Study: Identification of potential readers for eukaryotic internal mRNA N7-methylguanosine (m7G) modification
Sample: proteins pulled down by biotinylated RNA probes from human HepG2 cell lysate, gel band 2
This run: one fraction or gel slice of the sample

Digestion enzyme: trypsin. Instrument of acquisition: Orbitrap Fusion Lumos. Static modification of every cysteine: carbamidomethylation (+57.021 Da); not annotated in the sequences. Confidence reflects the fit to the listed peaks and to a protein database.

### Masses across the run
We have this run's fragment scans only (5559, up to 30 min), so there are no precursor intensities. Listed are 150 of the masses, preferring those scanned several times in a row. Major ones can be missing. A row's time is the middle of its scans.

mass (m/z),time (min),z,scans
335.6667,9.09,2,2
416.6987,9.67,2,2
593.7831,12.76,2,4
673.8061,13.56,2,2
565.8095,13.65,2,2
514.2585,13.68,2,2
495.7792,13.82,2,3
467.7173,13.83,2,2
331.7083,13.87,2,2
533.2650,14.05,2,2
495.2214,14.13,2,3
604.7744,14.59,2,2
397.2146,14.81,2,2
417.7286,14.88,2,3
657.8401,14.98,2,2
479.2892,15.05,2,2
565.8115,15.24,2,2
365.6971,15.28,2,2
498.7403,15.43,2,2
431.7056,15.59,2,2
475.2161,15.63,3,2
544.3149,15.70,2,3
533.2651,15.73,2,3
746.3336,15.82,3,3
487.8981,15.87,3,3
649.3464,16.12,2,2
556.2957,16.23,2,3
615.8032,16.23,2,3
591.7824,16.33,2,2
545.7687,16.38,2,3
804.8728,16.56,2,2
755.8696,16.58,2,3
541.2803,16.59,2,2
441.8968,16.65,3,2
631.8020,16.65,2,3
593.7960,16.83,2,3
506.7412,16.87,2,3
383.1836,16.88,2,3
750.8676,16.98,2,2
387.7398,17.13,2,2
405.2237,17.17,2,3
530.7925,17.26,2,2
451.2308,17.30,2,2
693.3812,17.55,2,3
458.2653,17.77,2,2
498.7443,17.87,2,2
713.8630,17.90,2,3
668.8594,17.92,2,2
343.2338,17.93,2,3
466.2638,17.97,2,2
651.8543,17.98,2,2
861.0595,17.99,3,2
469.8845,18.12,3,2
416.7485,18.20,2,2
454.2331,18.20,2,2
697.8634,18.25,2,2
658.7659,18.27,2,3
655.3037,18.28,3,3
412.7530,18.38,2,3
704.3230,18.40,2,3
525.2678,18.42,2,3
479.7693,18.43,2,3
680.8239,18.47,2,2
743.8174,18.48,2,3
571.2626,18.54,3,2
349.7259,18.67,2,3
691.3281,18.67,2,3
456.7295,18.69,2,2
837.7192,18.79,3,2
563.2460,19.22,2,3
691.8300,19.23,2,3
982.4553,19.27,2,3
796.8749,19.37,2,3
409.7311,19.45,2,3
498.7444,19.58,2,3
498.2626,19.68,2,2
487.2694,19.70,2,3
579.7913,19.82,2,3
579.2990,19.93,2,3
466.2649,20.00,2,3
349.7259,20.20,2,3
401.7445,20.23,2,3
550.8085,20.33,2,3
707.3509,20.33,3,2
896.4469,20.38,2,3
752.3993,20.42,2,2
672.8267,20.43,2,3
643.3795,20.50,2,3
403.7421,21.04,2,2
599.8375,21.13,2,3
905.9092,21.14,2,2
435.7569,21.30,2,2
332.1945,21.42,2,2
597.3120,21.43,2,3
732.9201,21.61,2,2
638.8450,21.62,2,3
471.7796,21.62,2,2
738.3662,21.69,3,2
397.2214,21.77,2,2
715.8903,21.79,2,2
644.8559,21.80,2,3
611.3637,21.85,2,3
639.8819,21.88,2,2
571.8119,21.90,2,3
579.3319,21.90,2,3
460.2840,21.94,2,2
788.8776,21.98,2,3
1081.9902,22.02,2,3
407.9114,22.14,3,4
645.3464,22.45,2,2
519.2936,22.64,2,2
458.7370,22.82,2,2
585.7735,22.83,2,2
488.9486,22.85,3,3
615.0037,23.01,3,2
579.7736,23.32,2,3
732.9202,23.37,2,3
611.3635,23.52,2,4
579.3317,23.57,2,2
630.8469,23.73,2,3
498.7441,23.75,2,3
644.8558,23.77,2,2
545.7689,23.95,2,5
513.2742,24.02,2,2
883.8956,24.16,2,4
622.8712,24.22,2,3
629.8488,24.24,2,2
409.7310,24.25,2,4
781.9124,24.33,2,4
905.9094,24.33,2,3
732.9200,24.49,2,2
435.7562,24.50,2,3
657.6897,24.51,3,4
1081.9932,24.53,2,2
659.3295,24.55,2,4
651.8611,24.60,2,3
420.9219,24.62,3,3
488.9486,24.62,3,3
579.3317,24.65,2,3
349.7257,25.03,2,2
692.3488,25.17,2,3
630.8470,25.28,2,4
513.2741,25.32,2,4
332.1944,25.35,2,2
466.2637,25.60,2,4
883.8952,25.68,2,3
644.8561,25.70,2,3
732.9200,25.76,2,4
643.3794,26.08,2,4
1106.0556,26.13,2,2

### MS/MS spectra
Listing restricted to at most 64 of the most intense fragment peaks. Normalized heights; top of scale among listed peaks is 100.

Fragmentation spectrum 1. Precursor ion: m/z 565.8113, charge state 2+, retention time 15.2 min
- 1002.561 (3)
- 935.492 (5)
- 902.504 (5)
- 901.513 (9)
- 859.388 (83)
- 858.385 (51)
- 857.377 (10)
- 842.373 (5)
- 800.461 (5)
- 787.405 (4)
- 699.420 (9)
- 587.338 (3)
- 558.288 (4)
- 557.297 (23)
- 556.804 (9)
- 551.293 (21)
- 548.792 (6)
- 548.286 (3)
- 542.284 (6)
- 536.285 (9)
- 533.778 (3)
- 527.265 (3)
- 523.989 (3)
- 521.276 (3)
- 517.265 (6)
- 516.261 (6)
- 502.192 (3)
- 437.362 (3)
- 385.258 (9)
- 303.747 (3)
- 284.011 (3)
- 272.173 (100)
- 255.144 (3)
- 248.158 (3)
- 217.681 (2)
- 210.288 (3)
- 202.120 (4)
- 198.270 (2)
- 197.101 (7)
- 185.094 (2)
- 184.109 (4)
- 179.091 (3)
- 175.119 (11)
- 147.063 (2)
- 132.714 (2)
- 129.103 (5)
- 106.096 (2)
Candidate sequences:
1) QTTTGSAVPIR | 90%
2) QTTTGSAVIPR | 5%
Matched peaks for the leading candidate: y1 175.12, y3 385.26, y7 699.42, y8 800.46, y9 901.51, y10 1002.56, a2 202.12, precursor-H2O++ 556.80, precursor-NH3++ 557.30

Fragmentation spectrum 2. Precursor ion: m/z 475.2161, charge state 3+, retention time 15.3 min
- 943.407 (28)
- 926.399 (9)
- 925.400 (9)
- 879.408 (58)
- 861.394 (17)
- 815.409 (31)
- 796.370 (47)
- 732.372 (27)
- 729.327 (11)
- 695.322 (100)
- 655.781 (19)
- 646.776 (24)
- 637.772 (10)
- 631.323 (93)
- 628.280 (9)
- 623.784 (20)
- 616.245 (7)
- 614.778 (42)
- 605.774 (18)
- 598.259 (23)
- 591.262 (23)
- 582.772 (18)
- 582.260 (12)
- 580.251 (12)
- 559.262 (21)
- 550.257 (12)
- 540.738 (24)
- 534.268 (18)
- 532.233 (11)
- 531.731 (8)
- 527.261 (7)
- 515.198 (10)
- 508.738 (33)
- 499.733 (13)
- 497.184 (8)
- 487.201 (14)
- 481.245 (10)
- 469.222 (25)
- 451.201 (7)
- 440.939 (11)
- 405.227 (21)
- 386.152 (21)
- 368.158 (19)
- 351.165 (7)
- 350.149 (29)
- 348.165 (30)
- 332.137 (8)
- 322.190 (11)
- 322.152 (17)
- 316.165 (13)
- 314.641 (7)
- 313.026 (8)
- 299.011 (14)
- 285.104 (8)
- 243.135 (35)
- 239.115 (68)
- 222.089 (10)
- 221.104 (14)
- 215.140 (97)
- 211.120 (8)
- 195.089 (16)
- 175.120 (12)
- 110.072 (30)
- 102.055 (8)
Candidate sequences:
1) LETHM[+15.9949]TPEM[+15.9949]FR | 99%
Matched peaks: y1 175.12, y2 322.19, y3 469.22, y5 695.32, y5++ 348.17, y6 796.37, y7 943.41, y8++ 540.74, y9++ 591.26, y10++ 655.78, b2 243.14, b4 481.25, b5 628.28, b5++ 314.64, b6 729.33, y3-CH4SO 405.23, y4-CH4SO 534.27, y5-CH4SO 631.32, y5-CH4SO++ 316.17, y6-CH4SO 732.37, y7-CH4SO 879.41, y7-H2O 925.40, y8-CH4SO++ 508.74, y8-H2O++ 531.73, y9-CH4SO++ 559.26, y9-H2O++ 582.26, y10-CH4SO++ 623.78, y10-H2O++ 646.78, a2 215.14, int. TH-CO 211.12, int. TH-H2O 221.10, int. TH 239.12, int. HM[+15.9949] 285.10, int. ETH-H2O 350.15, int. ETH 368.16, int. THM[+15.9949] 386.15, int. THM[+15.9949]T 487.20, int. ETHM[+15.9949] 515.20, imm E 102.06, imm H 110.07, y8-H2O++ M+1 532.23, y7-H2O M+1 926.40

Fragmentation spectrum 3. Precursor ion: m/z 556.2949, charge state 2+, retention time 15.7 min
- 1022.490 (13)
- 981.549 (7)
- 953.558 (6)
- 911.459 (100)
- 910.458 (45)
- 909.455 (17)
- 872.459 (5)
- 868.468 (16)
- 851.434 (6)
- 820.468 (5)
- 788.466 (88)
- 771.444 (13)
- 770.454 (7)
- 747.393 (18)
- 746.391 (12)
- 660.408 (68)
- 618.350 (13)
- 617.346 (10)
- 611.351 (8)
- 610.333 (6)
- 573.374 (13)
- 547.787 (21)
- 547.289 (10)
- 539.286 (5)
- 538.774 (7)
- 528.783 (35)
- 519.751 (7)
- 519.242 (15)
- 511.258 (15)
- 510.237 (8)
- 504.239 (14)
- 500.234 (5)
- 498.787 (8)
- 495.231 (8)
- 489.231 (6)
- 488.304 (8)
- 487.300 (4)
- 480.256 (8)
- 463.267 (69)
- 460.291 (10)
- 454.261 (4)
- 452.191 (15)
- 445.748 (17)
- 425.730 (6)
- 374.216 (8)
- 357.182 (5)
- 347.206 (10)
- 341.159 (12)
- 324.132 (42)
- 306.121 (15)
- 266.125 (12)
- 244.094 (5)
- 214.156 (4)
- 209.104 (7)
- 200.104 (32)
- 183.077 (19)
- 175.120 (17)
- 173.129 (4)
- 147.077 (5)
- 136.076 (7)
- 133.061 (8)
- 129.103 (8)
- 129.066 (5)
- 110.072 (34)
Candidate sequences:
1) DAHQSLLATR | 99%
Matched peaks: y1 175.12, y3 347.21, y4 460.29, y5 573.37, y6 660.41, y7 788.47, y8++ 463.27, y9++ 498.79, b3 324.13, b4 452.19, y7-H2O 770.45, y7-NH3 771.44, y8-H2O++ 454.26, b3-H2O 306.12, precursor-H2O++ 547.29, precursor-NH3++ 547.79, int. AH 209.10, int. HQ 266.13, imm H 110.07

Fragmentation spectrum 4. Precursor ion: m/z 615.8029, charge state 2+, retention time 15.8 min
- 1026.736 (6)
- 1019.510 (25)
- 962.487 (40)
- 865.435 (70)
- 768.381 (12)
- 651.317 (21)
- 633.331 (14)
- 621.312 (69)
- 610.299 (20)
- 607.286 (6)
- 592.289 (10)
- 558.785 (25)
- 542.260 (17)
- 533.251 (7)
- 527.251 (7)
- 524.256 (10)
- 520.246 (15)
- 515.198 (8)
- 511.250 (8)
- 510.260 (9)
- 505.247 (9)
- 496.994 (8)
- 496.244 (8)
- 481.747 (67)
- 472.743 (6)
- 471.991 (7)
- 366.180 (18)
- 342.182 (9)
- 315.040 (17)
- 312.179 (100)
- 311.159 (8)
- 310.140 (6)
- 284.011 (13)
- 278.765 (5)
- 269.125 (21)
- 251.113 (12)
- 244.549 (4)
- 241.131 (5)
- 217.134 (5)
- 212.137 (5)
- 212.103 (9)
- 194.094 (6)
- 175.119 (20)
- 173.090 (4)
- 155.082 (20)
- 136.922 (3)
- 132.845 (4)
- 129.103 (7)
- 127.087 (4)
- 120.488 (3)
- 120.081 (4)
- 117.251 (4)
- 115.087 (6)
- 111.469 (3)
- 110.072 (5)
Candidate sequences:
1) GGPGPPFPPDHR | 99%
Matched peaks: y1 175.12, y2 312.18, y4 524.26, y5 621.31, y6 768.38, y7 865.44, y8 962.49, y8++ 481.75, y9 1019.51, y9++ 510.26, y10++ 558.79, b3 212.10, b4 269.13, b5 366.18, b7 610.30, y8-H2O++ 472.74, b3-H2O 194.09, b4-H2O 251.11, b7-H2O 592.29, a4 241.13, int. GP-CO 127.09, int. GP 155.08, int. PPD 310.14, int. PPF 342.18, int. PPFPPD 651.32, imm H 110.07, imm F 120.08

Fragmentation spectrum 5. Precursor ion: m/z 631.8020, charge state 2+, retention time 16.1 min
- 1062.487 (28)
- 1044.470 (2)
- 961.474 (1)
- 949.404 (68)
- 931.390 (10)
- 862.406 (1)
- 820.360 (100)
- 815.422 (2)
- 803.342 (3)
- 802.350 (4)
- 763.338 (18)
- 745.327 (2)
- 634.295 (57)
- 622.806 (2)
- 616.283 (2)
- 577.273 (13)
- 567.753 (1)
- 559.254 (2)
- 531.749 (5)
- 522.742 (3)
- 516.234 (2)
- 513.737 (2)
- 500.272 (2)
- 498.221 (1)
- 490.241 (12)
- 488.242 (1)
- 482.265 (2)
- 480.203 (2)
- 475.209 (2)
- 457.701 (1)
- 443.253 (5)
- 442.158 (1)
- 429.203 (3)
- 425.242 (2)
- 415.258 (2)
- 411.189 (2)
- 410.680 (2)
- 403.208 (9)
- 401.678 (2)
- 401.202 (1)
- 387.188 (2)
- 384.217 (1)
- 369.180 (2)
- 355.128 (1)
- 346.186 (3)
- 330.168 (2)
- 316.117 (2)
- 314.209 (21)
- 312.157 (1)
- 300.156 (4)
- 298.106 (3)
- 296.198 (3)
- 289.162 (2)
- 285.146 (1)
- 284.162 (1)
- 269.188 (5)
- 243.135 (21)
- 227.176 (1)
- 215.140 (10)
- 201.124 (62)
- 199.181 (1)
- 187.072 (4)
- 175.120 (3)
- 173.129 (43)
Candidate sequences:
1) SLLEGEGSSGGGGR | 99%
Matched peaks: y1 175.12, y3 289.16, y4 346.19, y5 403.21, y6 490.24, y7 577.27, y8 634.30, y9 763.34, y10 820.36, y10++ 410.68, y11 949.40, y11++ 475.21, y12 1062.49, y12++ 531.75, b2 201.12, b3 314.21, b4 443.25, b5 500.27, y8-H2O 616.28, y9-H2O 745.33, y10-H2O 802.35, y10-H2O++ 401.68, y11-H2O 931.39, y12-H2O 1044.47, y12-H2O++ 522.74, b3-H2O 296.20, b4-H2O 425.24, b5-H2O 482.27, a2 173.13, a4 415.26, precursor-H2O++ 622.81, int. EG 187.07, int. LL-CO 199.18, int. LE-CO 215.14, int. LL 227.18, int. LE 243.14, int. EGE-H2O 298.11, int. LEG 300.16, int. EGE 316.12, int. LEGE 429.20

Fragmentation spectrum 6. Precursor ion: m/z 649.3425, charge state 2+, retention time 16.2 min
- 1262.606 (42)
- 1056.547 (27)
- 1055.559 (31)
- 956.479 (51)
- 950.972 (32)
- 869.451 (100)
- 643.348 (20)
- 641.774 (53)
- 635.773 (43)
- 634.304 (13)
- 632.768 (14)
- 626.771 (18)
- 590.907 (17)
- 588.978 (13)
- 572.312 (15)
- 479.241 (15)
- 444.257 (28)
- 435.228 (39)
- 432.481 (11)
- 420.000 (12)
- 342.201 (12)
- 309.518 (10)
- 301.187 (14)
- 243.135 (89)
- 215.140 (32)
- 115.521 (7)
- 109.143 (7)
Candidate sequences:
1) LEVSPEAQPTAR | 99%
Matched peaks: y4 444.26, y5 572.31, y6 643.35, y8 869.45, y8++ 435.23, y9 956.48, y10 1055.56, b2 243.14, b3 342.20, a2 215.14

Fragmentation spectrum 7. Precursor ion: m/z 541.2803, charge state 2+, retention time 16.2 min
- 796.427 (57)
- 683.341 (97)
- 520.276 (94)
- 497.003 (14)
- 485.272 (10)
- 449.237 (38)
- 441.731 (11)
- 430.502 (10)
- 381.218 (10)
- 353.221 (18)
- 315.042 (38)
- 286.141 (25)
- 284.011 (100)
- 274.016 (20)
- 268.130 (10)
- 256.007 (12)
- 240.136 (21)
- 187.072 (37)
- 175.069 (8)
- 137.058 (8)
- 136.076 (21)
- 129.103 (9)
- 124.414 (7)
Candidate sequences:
1) EGVLYAGSGTK | 99%
Matched peaks: y5 449.24, y6 520.28, y7 683.34, y8 796.43, b2 187.07, b3 286.14, y1-H2O 129.10, b3-H2O 268.13, b4-H2O 381.22, imm Y 136.08

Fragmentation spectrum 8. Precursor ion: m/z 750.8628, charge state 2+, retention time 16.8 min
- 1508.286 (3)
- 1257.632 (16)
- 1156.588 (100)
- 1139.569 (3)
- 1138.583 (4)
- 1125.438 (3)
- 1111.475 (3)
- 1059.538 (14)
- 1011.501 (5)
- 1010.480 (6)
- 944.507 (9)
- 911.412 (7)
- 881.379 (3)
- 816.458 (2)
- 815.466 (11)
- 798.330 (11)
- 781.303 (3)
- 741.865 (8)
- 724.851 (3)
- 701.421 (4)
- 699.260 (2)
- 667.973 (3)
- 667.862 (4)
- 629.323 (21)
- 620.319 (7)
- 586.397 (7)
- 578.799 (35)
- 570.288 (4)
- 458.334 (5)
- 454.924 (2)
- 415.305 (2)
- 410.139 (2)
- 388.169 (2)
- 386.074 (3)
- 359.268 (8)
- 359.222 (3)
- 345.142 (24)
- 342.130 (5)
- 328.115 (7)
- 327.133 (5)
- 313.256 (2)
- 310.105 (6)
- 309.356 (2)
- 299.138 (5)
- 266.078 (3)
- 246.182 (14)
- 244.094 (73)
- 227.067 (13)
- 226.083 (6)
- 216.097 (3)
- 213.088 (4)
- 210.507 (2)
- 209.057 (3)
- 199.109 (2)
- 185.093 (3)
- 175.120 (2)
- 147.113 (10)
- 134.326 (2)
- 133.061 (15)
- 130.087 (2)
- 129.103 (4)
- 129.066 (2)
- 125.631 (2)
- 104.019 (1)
Candidate sequences:
1) DQTPDENDQVIVK | 99%
Matched peaks: y1 147.11, y2 246.18, y3 359.27, y4 458.33, y5 586.40, y6 701.42, y7 815.47, y8 944.51, y9 1059.54, y10 1156.59, y10++ 578.80, y11 1257.63, y11++ 629.32, b2 244.09, b3 345.14, y1-H2O 129.10, y1-NH3 130.09, y10-H2O 1138.58, y10-NH3 1139.57, y10-NH3++ 570.29, y11-H2O++ 620.32, b2-H2O 226.08, b2-NH3 227.07, b3-H2O 327.13, b3-NH3 328.12, b10-NH3 1125.44, a2 216.10, precursor-H2O++ 741.87, int. PD-CO 185.09, int. TP 199.11, int. PD 213.09, int. PDE 342.13, int. PDENDQ 699.26

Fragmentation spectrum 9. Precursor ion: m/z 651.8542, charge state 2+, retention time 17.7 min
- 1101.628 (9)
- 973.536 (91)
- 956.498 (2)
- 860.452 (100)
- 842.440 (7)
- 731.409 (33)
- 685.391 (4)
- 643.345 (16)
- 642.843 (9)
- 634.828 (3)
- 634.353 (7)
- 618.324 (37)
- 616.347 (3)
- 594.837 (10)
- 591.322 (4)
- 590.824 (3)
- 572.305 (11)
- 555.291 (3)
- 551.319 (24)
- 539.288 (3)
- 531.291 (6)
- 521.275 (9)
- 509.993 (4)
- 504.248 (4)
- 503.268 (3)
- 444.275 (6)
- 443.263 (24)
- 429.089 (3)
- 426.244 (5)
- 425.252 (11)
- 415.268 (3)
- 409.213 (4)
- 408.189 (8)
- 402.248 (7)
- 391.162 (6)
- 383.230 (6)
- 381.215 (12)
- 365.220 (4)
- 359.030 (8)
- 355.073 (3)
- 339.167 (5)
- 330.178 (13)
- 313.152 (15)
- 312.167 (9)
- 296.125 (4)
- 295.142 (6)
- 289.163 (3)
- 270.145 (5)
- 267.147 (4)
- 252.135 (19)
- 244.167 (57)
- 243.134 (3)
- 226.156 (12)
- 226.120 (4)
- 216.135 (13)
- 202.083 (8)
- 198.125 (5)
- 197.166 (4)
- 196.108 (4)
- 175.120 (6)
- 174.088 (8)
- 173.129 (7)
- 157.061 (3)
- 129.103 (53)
Candidate sequences:
1) NSKIEISELNR | 99%
Matched peaks: y1 175.12, y2 289.16, y3 402.25, y4 531.29, y5 618.32, y6 731.41, y7 860.45, y8 973.54, y9 1101.63, y9++ 551.32, y10++ 594.84, b2 202.08, b3 330.18, b4 443.26, b5 572.31, b6 685.39, y7-H2O 842.44, b3-H2O 312.17, b3-NH3 313.15, b4-H2O 425.25, a2 174.09, a4 415.27, precursor-NH3++ 643.35, int. SK-H2O 198.13, int. SK 216.14, int. IE 243.13

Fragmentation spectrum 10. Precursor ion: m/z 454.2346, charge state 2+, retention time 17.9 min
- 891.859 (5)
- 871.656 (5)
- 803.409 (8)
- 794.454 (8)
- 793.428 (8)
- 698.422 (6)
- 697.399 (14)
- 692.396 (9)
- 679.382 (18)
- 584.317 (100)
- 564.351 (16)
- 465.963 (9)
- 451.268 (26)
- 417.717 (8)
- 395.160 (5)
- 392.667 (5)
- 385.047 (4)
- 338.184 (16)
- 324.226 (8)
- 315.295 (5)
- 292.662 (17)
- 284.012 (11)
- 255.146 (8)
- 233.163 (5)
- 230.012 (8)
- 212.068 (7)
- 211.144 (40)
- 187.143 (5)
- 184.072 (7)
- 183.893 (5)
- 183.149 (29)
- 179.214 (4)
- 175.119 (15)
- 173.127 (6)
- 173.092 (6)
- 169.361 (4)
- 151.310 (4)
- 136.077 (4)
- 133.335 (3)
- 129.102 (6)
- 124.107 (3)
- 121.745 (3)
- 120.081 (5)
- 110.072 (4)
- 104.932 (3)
Candidate sequences:
1) NNDLLYR | 99%
Matched peaks: y1 175.12, y2 338.18, y3 451.27, y4 564.35, y5 679.38, y6 793.43, b2-NH3 212.07, imm Y 136.08

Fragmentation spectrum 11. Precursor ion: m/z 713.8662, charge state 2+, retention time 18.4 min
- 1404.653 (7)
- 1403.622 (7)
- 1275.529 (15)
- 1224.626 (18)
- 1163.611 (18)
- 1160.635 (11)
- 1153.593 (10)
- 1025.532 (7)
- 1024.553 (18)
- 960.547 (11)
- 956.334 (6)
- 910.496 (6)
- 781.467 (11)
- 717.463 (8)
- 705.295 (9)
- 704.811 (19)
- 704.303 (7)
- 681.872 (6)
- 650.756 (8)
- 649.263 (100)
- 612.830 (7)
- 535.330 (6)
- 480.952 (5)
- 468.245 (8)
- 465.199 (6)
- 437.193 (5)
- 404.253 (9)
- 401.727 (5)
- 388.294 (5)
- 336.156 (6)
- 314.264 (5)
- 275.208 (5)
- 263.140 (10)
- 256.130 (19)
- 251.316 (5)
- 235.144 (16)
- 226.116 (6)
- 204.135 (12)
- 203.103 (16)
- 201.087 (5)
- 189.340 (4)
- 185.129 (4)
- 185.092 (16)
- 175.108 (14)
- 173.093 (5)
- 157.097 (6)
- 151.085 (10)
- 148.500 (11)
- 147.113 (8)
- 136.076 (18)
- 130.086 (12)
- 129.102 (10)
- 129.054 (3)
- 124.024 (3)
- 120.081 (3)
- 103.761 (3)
Candidate sequences:
1) TTAENEFVM[+15.9949]LKK | 99%
Matched peaks: y1 147.11, y2 275.21, y3 388.29, y4 535.33, y6 781.47, y7 910.50, y8 1024.55, y9 1153.59, y10 1224.63, y10++ 612.83, b2 203.10, y1-H2O 129.10, y1-NH3 130.09, y6-CH4SO 717.46, y8-CH4SO 960.55, y10-CH4SO 1160.64, b2-H2O 185.09, b3-H2O 256.13, a2 175.11, precursor-CH4SO++ 681.87, imm F 120.08

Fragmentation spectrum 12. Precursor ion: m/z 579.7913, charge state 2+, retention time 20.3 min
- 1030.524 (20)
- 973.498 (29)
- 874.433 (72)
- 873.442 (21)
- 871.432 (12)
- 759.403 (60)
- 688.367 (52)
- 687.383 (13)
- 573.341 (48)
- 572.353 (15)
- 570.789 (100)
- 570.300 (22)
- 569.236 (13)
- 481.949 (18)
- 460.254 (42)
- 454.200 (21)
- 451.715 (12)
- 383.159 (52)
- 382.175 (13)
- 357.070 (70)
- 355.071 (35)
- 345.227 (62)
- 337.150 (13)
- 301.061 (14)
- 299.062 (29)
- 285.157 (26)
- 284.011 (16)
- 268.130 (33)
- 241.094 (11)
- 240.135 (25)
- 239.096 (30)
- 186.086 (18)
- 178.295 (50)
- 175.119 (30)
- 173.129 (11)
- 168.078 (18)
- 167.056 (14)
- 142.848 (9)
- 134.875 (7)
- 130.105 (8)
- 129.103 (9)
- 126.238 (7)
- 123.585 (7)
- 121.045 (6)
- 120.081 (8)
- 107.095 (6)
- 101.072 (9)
Candidate sequences:
1) QGVDADIN[+0.9840]GLR | 99%
Matched peaks: y1 175.12, y3 345.23, y4 460.25, y5 573.34, y6 688.37, y7 759.40, y8 874.43, y9 973.50, y10 1030.52, b2 186.09, b3 285.16, b2-H2O 168.08, b3-NH3 268.13, b4-H2O 382.18, b4-NH3 383.16, b5-NH3 454.20, a1 101.07, precursor-H2O++ 570.79

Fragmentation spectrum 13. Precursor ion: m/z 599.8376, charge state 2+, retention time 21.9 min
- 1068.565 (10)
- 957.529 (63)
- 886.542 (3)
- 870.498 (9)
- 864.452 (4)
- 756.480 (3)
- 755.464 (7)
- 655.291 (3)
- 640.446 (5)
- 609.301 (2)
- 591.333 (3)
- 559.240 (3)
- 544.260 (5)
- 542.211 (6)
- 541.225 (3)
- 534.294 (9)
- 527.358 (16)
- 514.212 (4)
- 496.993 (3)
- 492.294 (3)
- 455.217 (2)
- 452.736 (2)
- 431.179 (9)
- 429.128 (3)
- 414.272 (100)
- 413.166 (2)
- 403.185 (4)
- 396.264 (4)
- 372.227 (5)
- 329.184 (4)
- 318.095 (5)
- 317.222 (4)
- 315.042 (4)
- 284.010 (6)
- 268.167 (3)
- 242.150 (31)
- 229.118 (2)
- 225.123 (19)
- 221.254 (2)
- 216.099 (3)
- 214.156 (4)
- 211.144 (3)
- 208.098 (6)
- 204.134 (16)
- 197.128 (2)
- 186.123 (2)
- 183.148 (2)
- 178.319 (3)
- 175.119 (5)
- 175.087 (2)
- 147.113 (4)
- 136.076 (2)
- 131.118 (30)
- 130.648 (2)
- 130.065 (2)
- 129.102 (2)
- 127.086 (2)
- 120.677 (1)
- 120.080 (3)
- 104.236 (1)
Candidate sequences:
1) LQSDDILPLGK | 99%
Matched peaks: y1 147.11, y2 204.13, y3 317.22, y4 414.27, y5 527.36, y6 640.45, y7 755.46, y8 870.50, y9 957.53, b2 242.15, b3 329.18, b5 559.24, y1-H2O 129.10, y2-H2O 186.12, y4-H2O 396.26, y10-NH3 1068.57, y10-H2O++ 534.29, b2-NH3 225.12, b5-H2O 541.23, b5-NH3 542.21, b6-NH3 655.29, b8-H2O 864.45, a2 214.16, precursor-NH3++ 591.33, int. LP 211.14, int. QS 216.10, int. DI 229.12, int. PLG 268.17, int. SDD 318.10, int. SDDI 431.18

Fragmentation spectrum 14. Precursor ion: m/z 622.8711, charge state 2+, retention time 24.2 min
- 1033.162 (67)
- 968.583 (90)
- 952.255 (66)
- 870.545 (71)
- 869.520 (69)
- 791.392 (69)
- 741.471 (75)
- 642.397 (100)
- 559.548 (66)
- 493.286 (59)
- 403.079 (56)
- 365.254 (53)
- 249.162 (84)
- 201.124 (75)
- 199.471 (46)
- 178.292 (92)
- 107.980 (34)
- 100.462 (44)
Candidate sequences:
1) YIVQVSPLGIR | 90%
Matched peaks: y6 642.40, y7 741.47, y8 869.52, y9 968.58, a2 249.16

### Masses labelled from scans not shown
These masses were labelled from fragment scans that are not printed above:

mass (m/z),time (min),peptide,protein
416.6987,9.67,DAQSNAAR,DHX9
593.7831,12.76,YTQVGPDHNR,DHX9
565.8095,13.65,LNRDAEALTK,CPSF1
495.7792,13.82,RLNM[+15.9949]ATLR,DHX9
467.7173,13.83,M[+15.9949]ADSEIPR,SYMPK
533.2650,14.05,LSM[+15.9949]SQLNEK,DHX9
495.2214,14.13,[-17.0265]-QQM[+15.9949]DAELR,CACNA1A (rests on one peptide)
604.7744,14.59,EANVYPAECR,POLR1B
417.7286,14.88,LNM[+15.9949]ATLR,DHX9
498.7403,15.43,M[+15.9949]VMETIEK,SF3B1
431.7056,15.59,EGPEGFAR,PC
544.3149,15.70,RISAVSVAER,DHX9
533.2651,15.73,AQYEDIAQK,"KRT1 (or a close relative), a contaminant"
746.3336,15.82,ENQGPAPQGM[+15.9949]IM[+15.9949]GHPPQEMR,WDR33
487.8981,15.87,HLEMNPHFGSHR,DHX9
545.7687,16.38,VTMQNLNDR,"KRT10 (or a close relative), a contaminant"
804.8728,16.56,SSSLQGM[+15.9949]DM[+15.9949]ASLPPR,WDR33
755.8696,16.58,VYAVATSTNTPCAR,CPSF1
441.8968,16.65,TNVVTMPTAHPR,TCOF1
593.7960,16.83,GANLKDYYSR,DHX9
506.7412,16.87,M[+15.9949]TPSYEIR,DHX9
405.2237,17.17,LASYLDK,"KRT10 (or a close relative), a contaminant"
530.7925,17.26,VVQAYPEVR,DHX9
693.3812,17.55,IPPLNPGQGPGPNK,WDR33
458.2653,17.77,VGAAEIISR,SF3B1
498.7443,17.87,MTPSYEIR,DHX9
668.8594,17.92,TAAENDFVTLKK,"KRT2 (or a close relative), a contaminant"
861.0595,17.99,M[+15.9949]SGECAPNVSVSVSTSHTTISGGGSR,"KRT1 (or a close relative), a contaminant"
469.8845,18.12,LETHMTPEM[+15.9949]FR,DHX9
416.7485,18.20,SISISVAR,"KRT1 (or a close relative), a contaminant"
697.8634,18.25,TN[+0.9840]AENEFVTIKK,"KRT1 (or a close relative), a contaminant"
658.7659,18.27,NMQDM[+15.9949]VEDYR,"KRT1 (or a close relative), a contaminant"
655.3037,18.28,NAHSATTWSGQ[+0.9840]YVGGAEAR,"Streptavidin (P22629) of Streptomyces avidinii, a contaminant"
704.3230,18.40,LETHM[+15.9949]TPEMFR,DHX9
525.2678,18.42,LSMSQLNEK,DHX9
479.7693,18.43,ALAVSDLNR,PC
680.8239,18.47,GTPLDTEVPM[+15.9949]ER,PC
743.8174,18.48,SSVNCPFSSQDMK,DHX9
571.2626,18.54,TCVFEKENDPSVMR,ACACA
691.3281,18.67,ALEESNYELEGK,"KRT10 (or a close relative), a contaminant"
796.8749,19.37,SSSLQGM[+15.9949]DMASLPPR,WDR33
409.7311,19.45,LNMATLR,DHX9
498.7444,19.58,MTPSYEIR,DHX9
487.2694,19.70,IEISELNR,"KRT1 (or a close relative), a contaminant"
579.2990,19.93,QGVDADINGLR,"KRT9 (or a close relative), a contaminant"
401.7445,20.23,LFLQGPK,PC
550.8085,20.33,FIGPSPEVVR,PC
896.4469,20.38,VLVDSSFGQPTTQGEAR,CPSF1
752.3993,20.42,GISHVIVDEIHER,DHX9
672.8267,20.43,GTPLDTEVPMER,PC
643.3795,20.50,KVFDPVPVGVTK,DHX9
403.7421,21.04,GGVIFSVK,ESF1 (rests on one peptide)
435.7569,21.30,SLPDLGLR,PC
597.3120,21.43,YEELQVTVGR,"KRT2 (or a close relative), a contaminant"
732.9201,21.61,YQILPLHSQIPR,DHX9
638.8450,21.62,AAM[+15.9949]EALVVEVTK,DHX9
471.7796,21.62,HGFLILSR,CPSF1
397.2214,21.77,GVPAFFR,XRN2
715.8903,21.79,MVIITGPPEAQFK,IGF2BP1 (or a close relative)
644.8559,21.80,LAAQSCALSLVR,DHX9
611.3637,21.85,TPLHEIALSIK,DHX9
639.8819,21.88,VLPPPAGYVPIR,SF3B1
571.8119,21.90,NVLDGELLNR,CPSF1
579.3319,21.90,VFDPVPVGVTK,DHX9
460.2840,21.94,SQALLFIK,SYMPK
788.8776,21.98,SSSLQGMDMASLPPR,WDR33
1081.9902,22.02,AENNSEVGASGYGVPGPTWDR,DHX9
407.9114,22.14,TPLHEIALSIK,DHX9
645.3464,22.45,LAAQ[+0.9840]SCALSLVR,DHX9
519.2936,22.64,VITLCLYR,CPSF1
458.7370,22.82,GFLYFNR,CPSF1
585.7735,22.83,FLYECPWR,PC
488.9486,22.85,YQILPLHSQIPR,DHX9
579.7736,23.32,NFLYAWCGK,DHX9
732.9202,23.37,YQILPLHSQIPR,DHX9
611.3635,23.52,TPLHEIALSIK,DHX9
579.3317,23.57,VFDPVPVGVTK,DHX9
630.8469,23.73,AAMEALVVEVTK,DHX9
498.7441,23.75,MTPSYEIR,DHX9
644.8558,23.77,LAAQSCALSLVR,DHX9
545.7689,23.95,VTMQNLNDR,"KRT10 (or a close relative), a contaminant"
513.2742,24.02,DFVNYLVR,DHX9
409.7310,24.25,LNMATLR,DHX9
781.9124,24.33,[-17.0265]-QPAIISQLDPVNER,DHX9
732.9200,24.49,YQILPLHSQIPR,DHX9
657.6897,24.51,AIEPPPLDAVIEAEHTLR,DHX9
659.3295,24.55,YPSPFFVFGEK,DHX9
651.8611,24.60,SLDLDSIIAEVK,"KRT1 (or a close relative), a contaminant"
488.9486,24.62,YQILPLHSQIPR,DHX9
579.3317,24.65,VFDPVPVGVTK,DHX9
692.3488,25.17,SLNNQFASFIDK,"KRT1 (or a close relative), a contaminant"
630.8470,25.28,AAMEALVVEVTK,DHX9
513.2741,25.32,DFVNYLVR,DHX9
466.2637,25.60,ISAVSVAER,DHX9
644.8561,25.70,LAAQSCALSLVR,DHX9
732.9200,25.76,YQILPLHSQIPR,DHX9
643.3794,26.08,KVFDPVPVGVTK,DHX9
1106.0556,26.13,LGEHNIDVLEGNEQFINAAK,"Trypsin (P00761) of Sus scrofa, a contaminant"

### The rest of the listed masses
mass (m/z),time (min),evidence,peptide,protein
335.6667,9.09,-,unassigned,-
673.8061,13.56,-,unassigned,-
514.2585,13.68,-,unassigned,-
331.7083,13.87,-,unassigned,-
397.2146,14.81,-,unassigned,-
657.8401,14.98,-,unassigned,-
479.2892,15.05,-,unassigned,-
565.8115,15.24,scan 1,QTTTGSAVPIR,ACACB
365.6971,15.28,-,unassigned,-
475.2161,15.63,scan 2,LETHM[+15.9949]TPEM[+15.9949]FR,DHX9
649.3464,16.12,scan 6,LEVSPEAQPTAR,RAB11FIP1
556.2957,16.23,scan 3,DAHQSLLATR,PC
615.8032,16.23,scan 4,GGPGPPFPPDHR,WDR33
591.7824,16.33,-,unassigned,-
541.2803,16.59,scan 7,EGVLYAGSGTK,IGHMBP2
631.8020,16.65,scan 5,SLLEGEGSSGGGGR,"KRT10 (or a close relative), a contaminant"
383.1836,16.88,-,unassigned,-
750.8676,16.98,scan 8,DQTPDENDQVIVK,IGF2BP1
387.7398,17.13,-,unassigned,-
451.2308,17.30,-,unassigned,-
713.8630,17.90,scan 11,TTAENEFVM[+15.9949]LKK,"KRT5 (or a close relative), a contaminant"
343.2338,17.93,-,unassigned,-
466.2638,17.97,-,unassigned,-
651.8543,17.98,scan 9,NSKIEISELNR,"KRT1 (or a close relative), a contaminant"
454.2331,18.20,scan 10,NNDLLYR,MYO1B (or a close relative)
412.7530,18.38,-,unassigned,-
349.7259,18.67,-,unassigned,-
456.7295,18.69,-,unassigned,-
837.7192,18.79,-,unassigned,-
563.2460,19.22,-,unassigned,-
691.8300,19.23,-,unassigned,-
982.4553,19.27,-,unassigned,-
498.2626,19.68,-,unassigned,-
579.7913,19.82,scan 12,QGVDADIN[+0.9840]GLR,"KRT9 (or a close relative), a contaminant"
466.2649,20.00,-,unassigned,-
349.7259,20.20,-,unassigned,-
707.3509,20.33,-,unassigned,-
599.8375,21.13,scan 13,LQSDDILPLGK,DHX30
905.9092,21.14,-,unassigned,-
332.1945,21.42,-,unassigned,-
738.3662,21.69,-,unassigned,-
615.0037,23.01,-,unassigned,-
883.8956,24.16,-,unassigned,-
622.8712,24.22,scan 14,YIVQVSPLGIR,CPSF1
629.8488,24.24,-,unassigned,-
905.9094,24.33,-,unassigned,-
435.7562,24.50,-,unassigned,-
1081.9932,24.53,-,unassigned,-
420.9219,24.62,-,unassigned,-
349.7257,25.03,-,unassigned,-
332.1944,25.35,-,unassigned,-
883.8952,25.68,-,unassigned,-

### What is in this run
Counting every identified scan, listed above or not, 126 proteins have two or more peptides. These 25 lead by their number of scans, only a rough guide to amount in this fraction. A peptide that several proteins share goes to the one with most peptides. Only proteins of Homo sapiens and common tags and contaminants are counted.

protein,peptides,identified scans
"ATP-dependent RNA helicase A (DHX9, Q08211)",93,426
"Pyruvate carboxylase, mitochondrial (PC, P11498)",68,148
"Cleavage and polyadenylation specificity factor subunit 1 (CPSF1, Q10570)",69,140
"Keratin, type II cytoskeletal 1 (KRT1, P04264), a common contaminant",47,137
"pre-mRNA 3' end processing protein WDR33 (WDR33, Q9C0J8)",57,119
"Acetyl-CoA carboxylase 1 (ACACA, Q13085)",79,116
"Trypsin (P00761, Sus scrofa), a common contaminant",11,82
"Streptavidin (P22629, Streptomyces avidinii), a common contaminant",8,80
"RNA cytidine acetyltransferase (NAT10, Q9H0A0)",39,77
"DNA-directed RNA polymerase I subunit RPA1 (POLR1A, O95602)",51,74
"Keratin, type I cytoskeletal 10 (KRT10, P13645), a common contaminant",30,70
"DNA topoisomerase 1 (TOP1, P11387)",42,69
"Splicing factor 3B subunit 1 (SF3B1, O75533)",40,57
"Keratin, type I cytoskeletal 9 (KRT9, P35527), a common contaminant",25,57
"ATP-dependent RNA helicase DHX30 (DHX30, Q7L2E3)",41,50
"Keratin, type II cytoskeletal 2 epidermal (KRT2, P35908), a common contaminant",33,50
"Symplekin (SYMPK, Q92797)",37,49
"Treacle protein (TCOF1, Q13428)",36,47
"Cytosolic carboxypeptidase 1 (AGTPBP1, Q9UPW5)",32,42
"Myb-binding protein 1A (MYBBP1A, Q9BQG0)",32,42
"Aminopeptidase N (ANPEP, P15144)",30,40
"3'-5' RNA helicase YTHDC2 (YTHDC2, Q9H6S0)",34,39
"DNA-directed RNA polymerase I subunit RPA2 (POLR1B, Q9H9Y6)",30,34
"Keratin, type II cytoskeletal 5 (KRT5, P13647), a common contaminant",22,32
"Formin-like protein 2 (FMNL2, Q96PY5)",27,31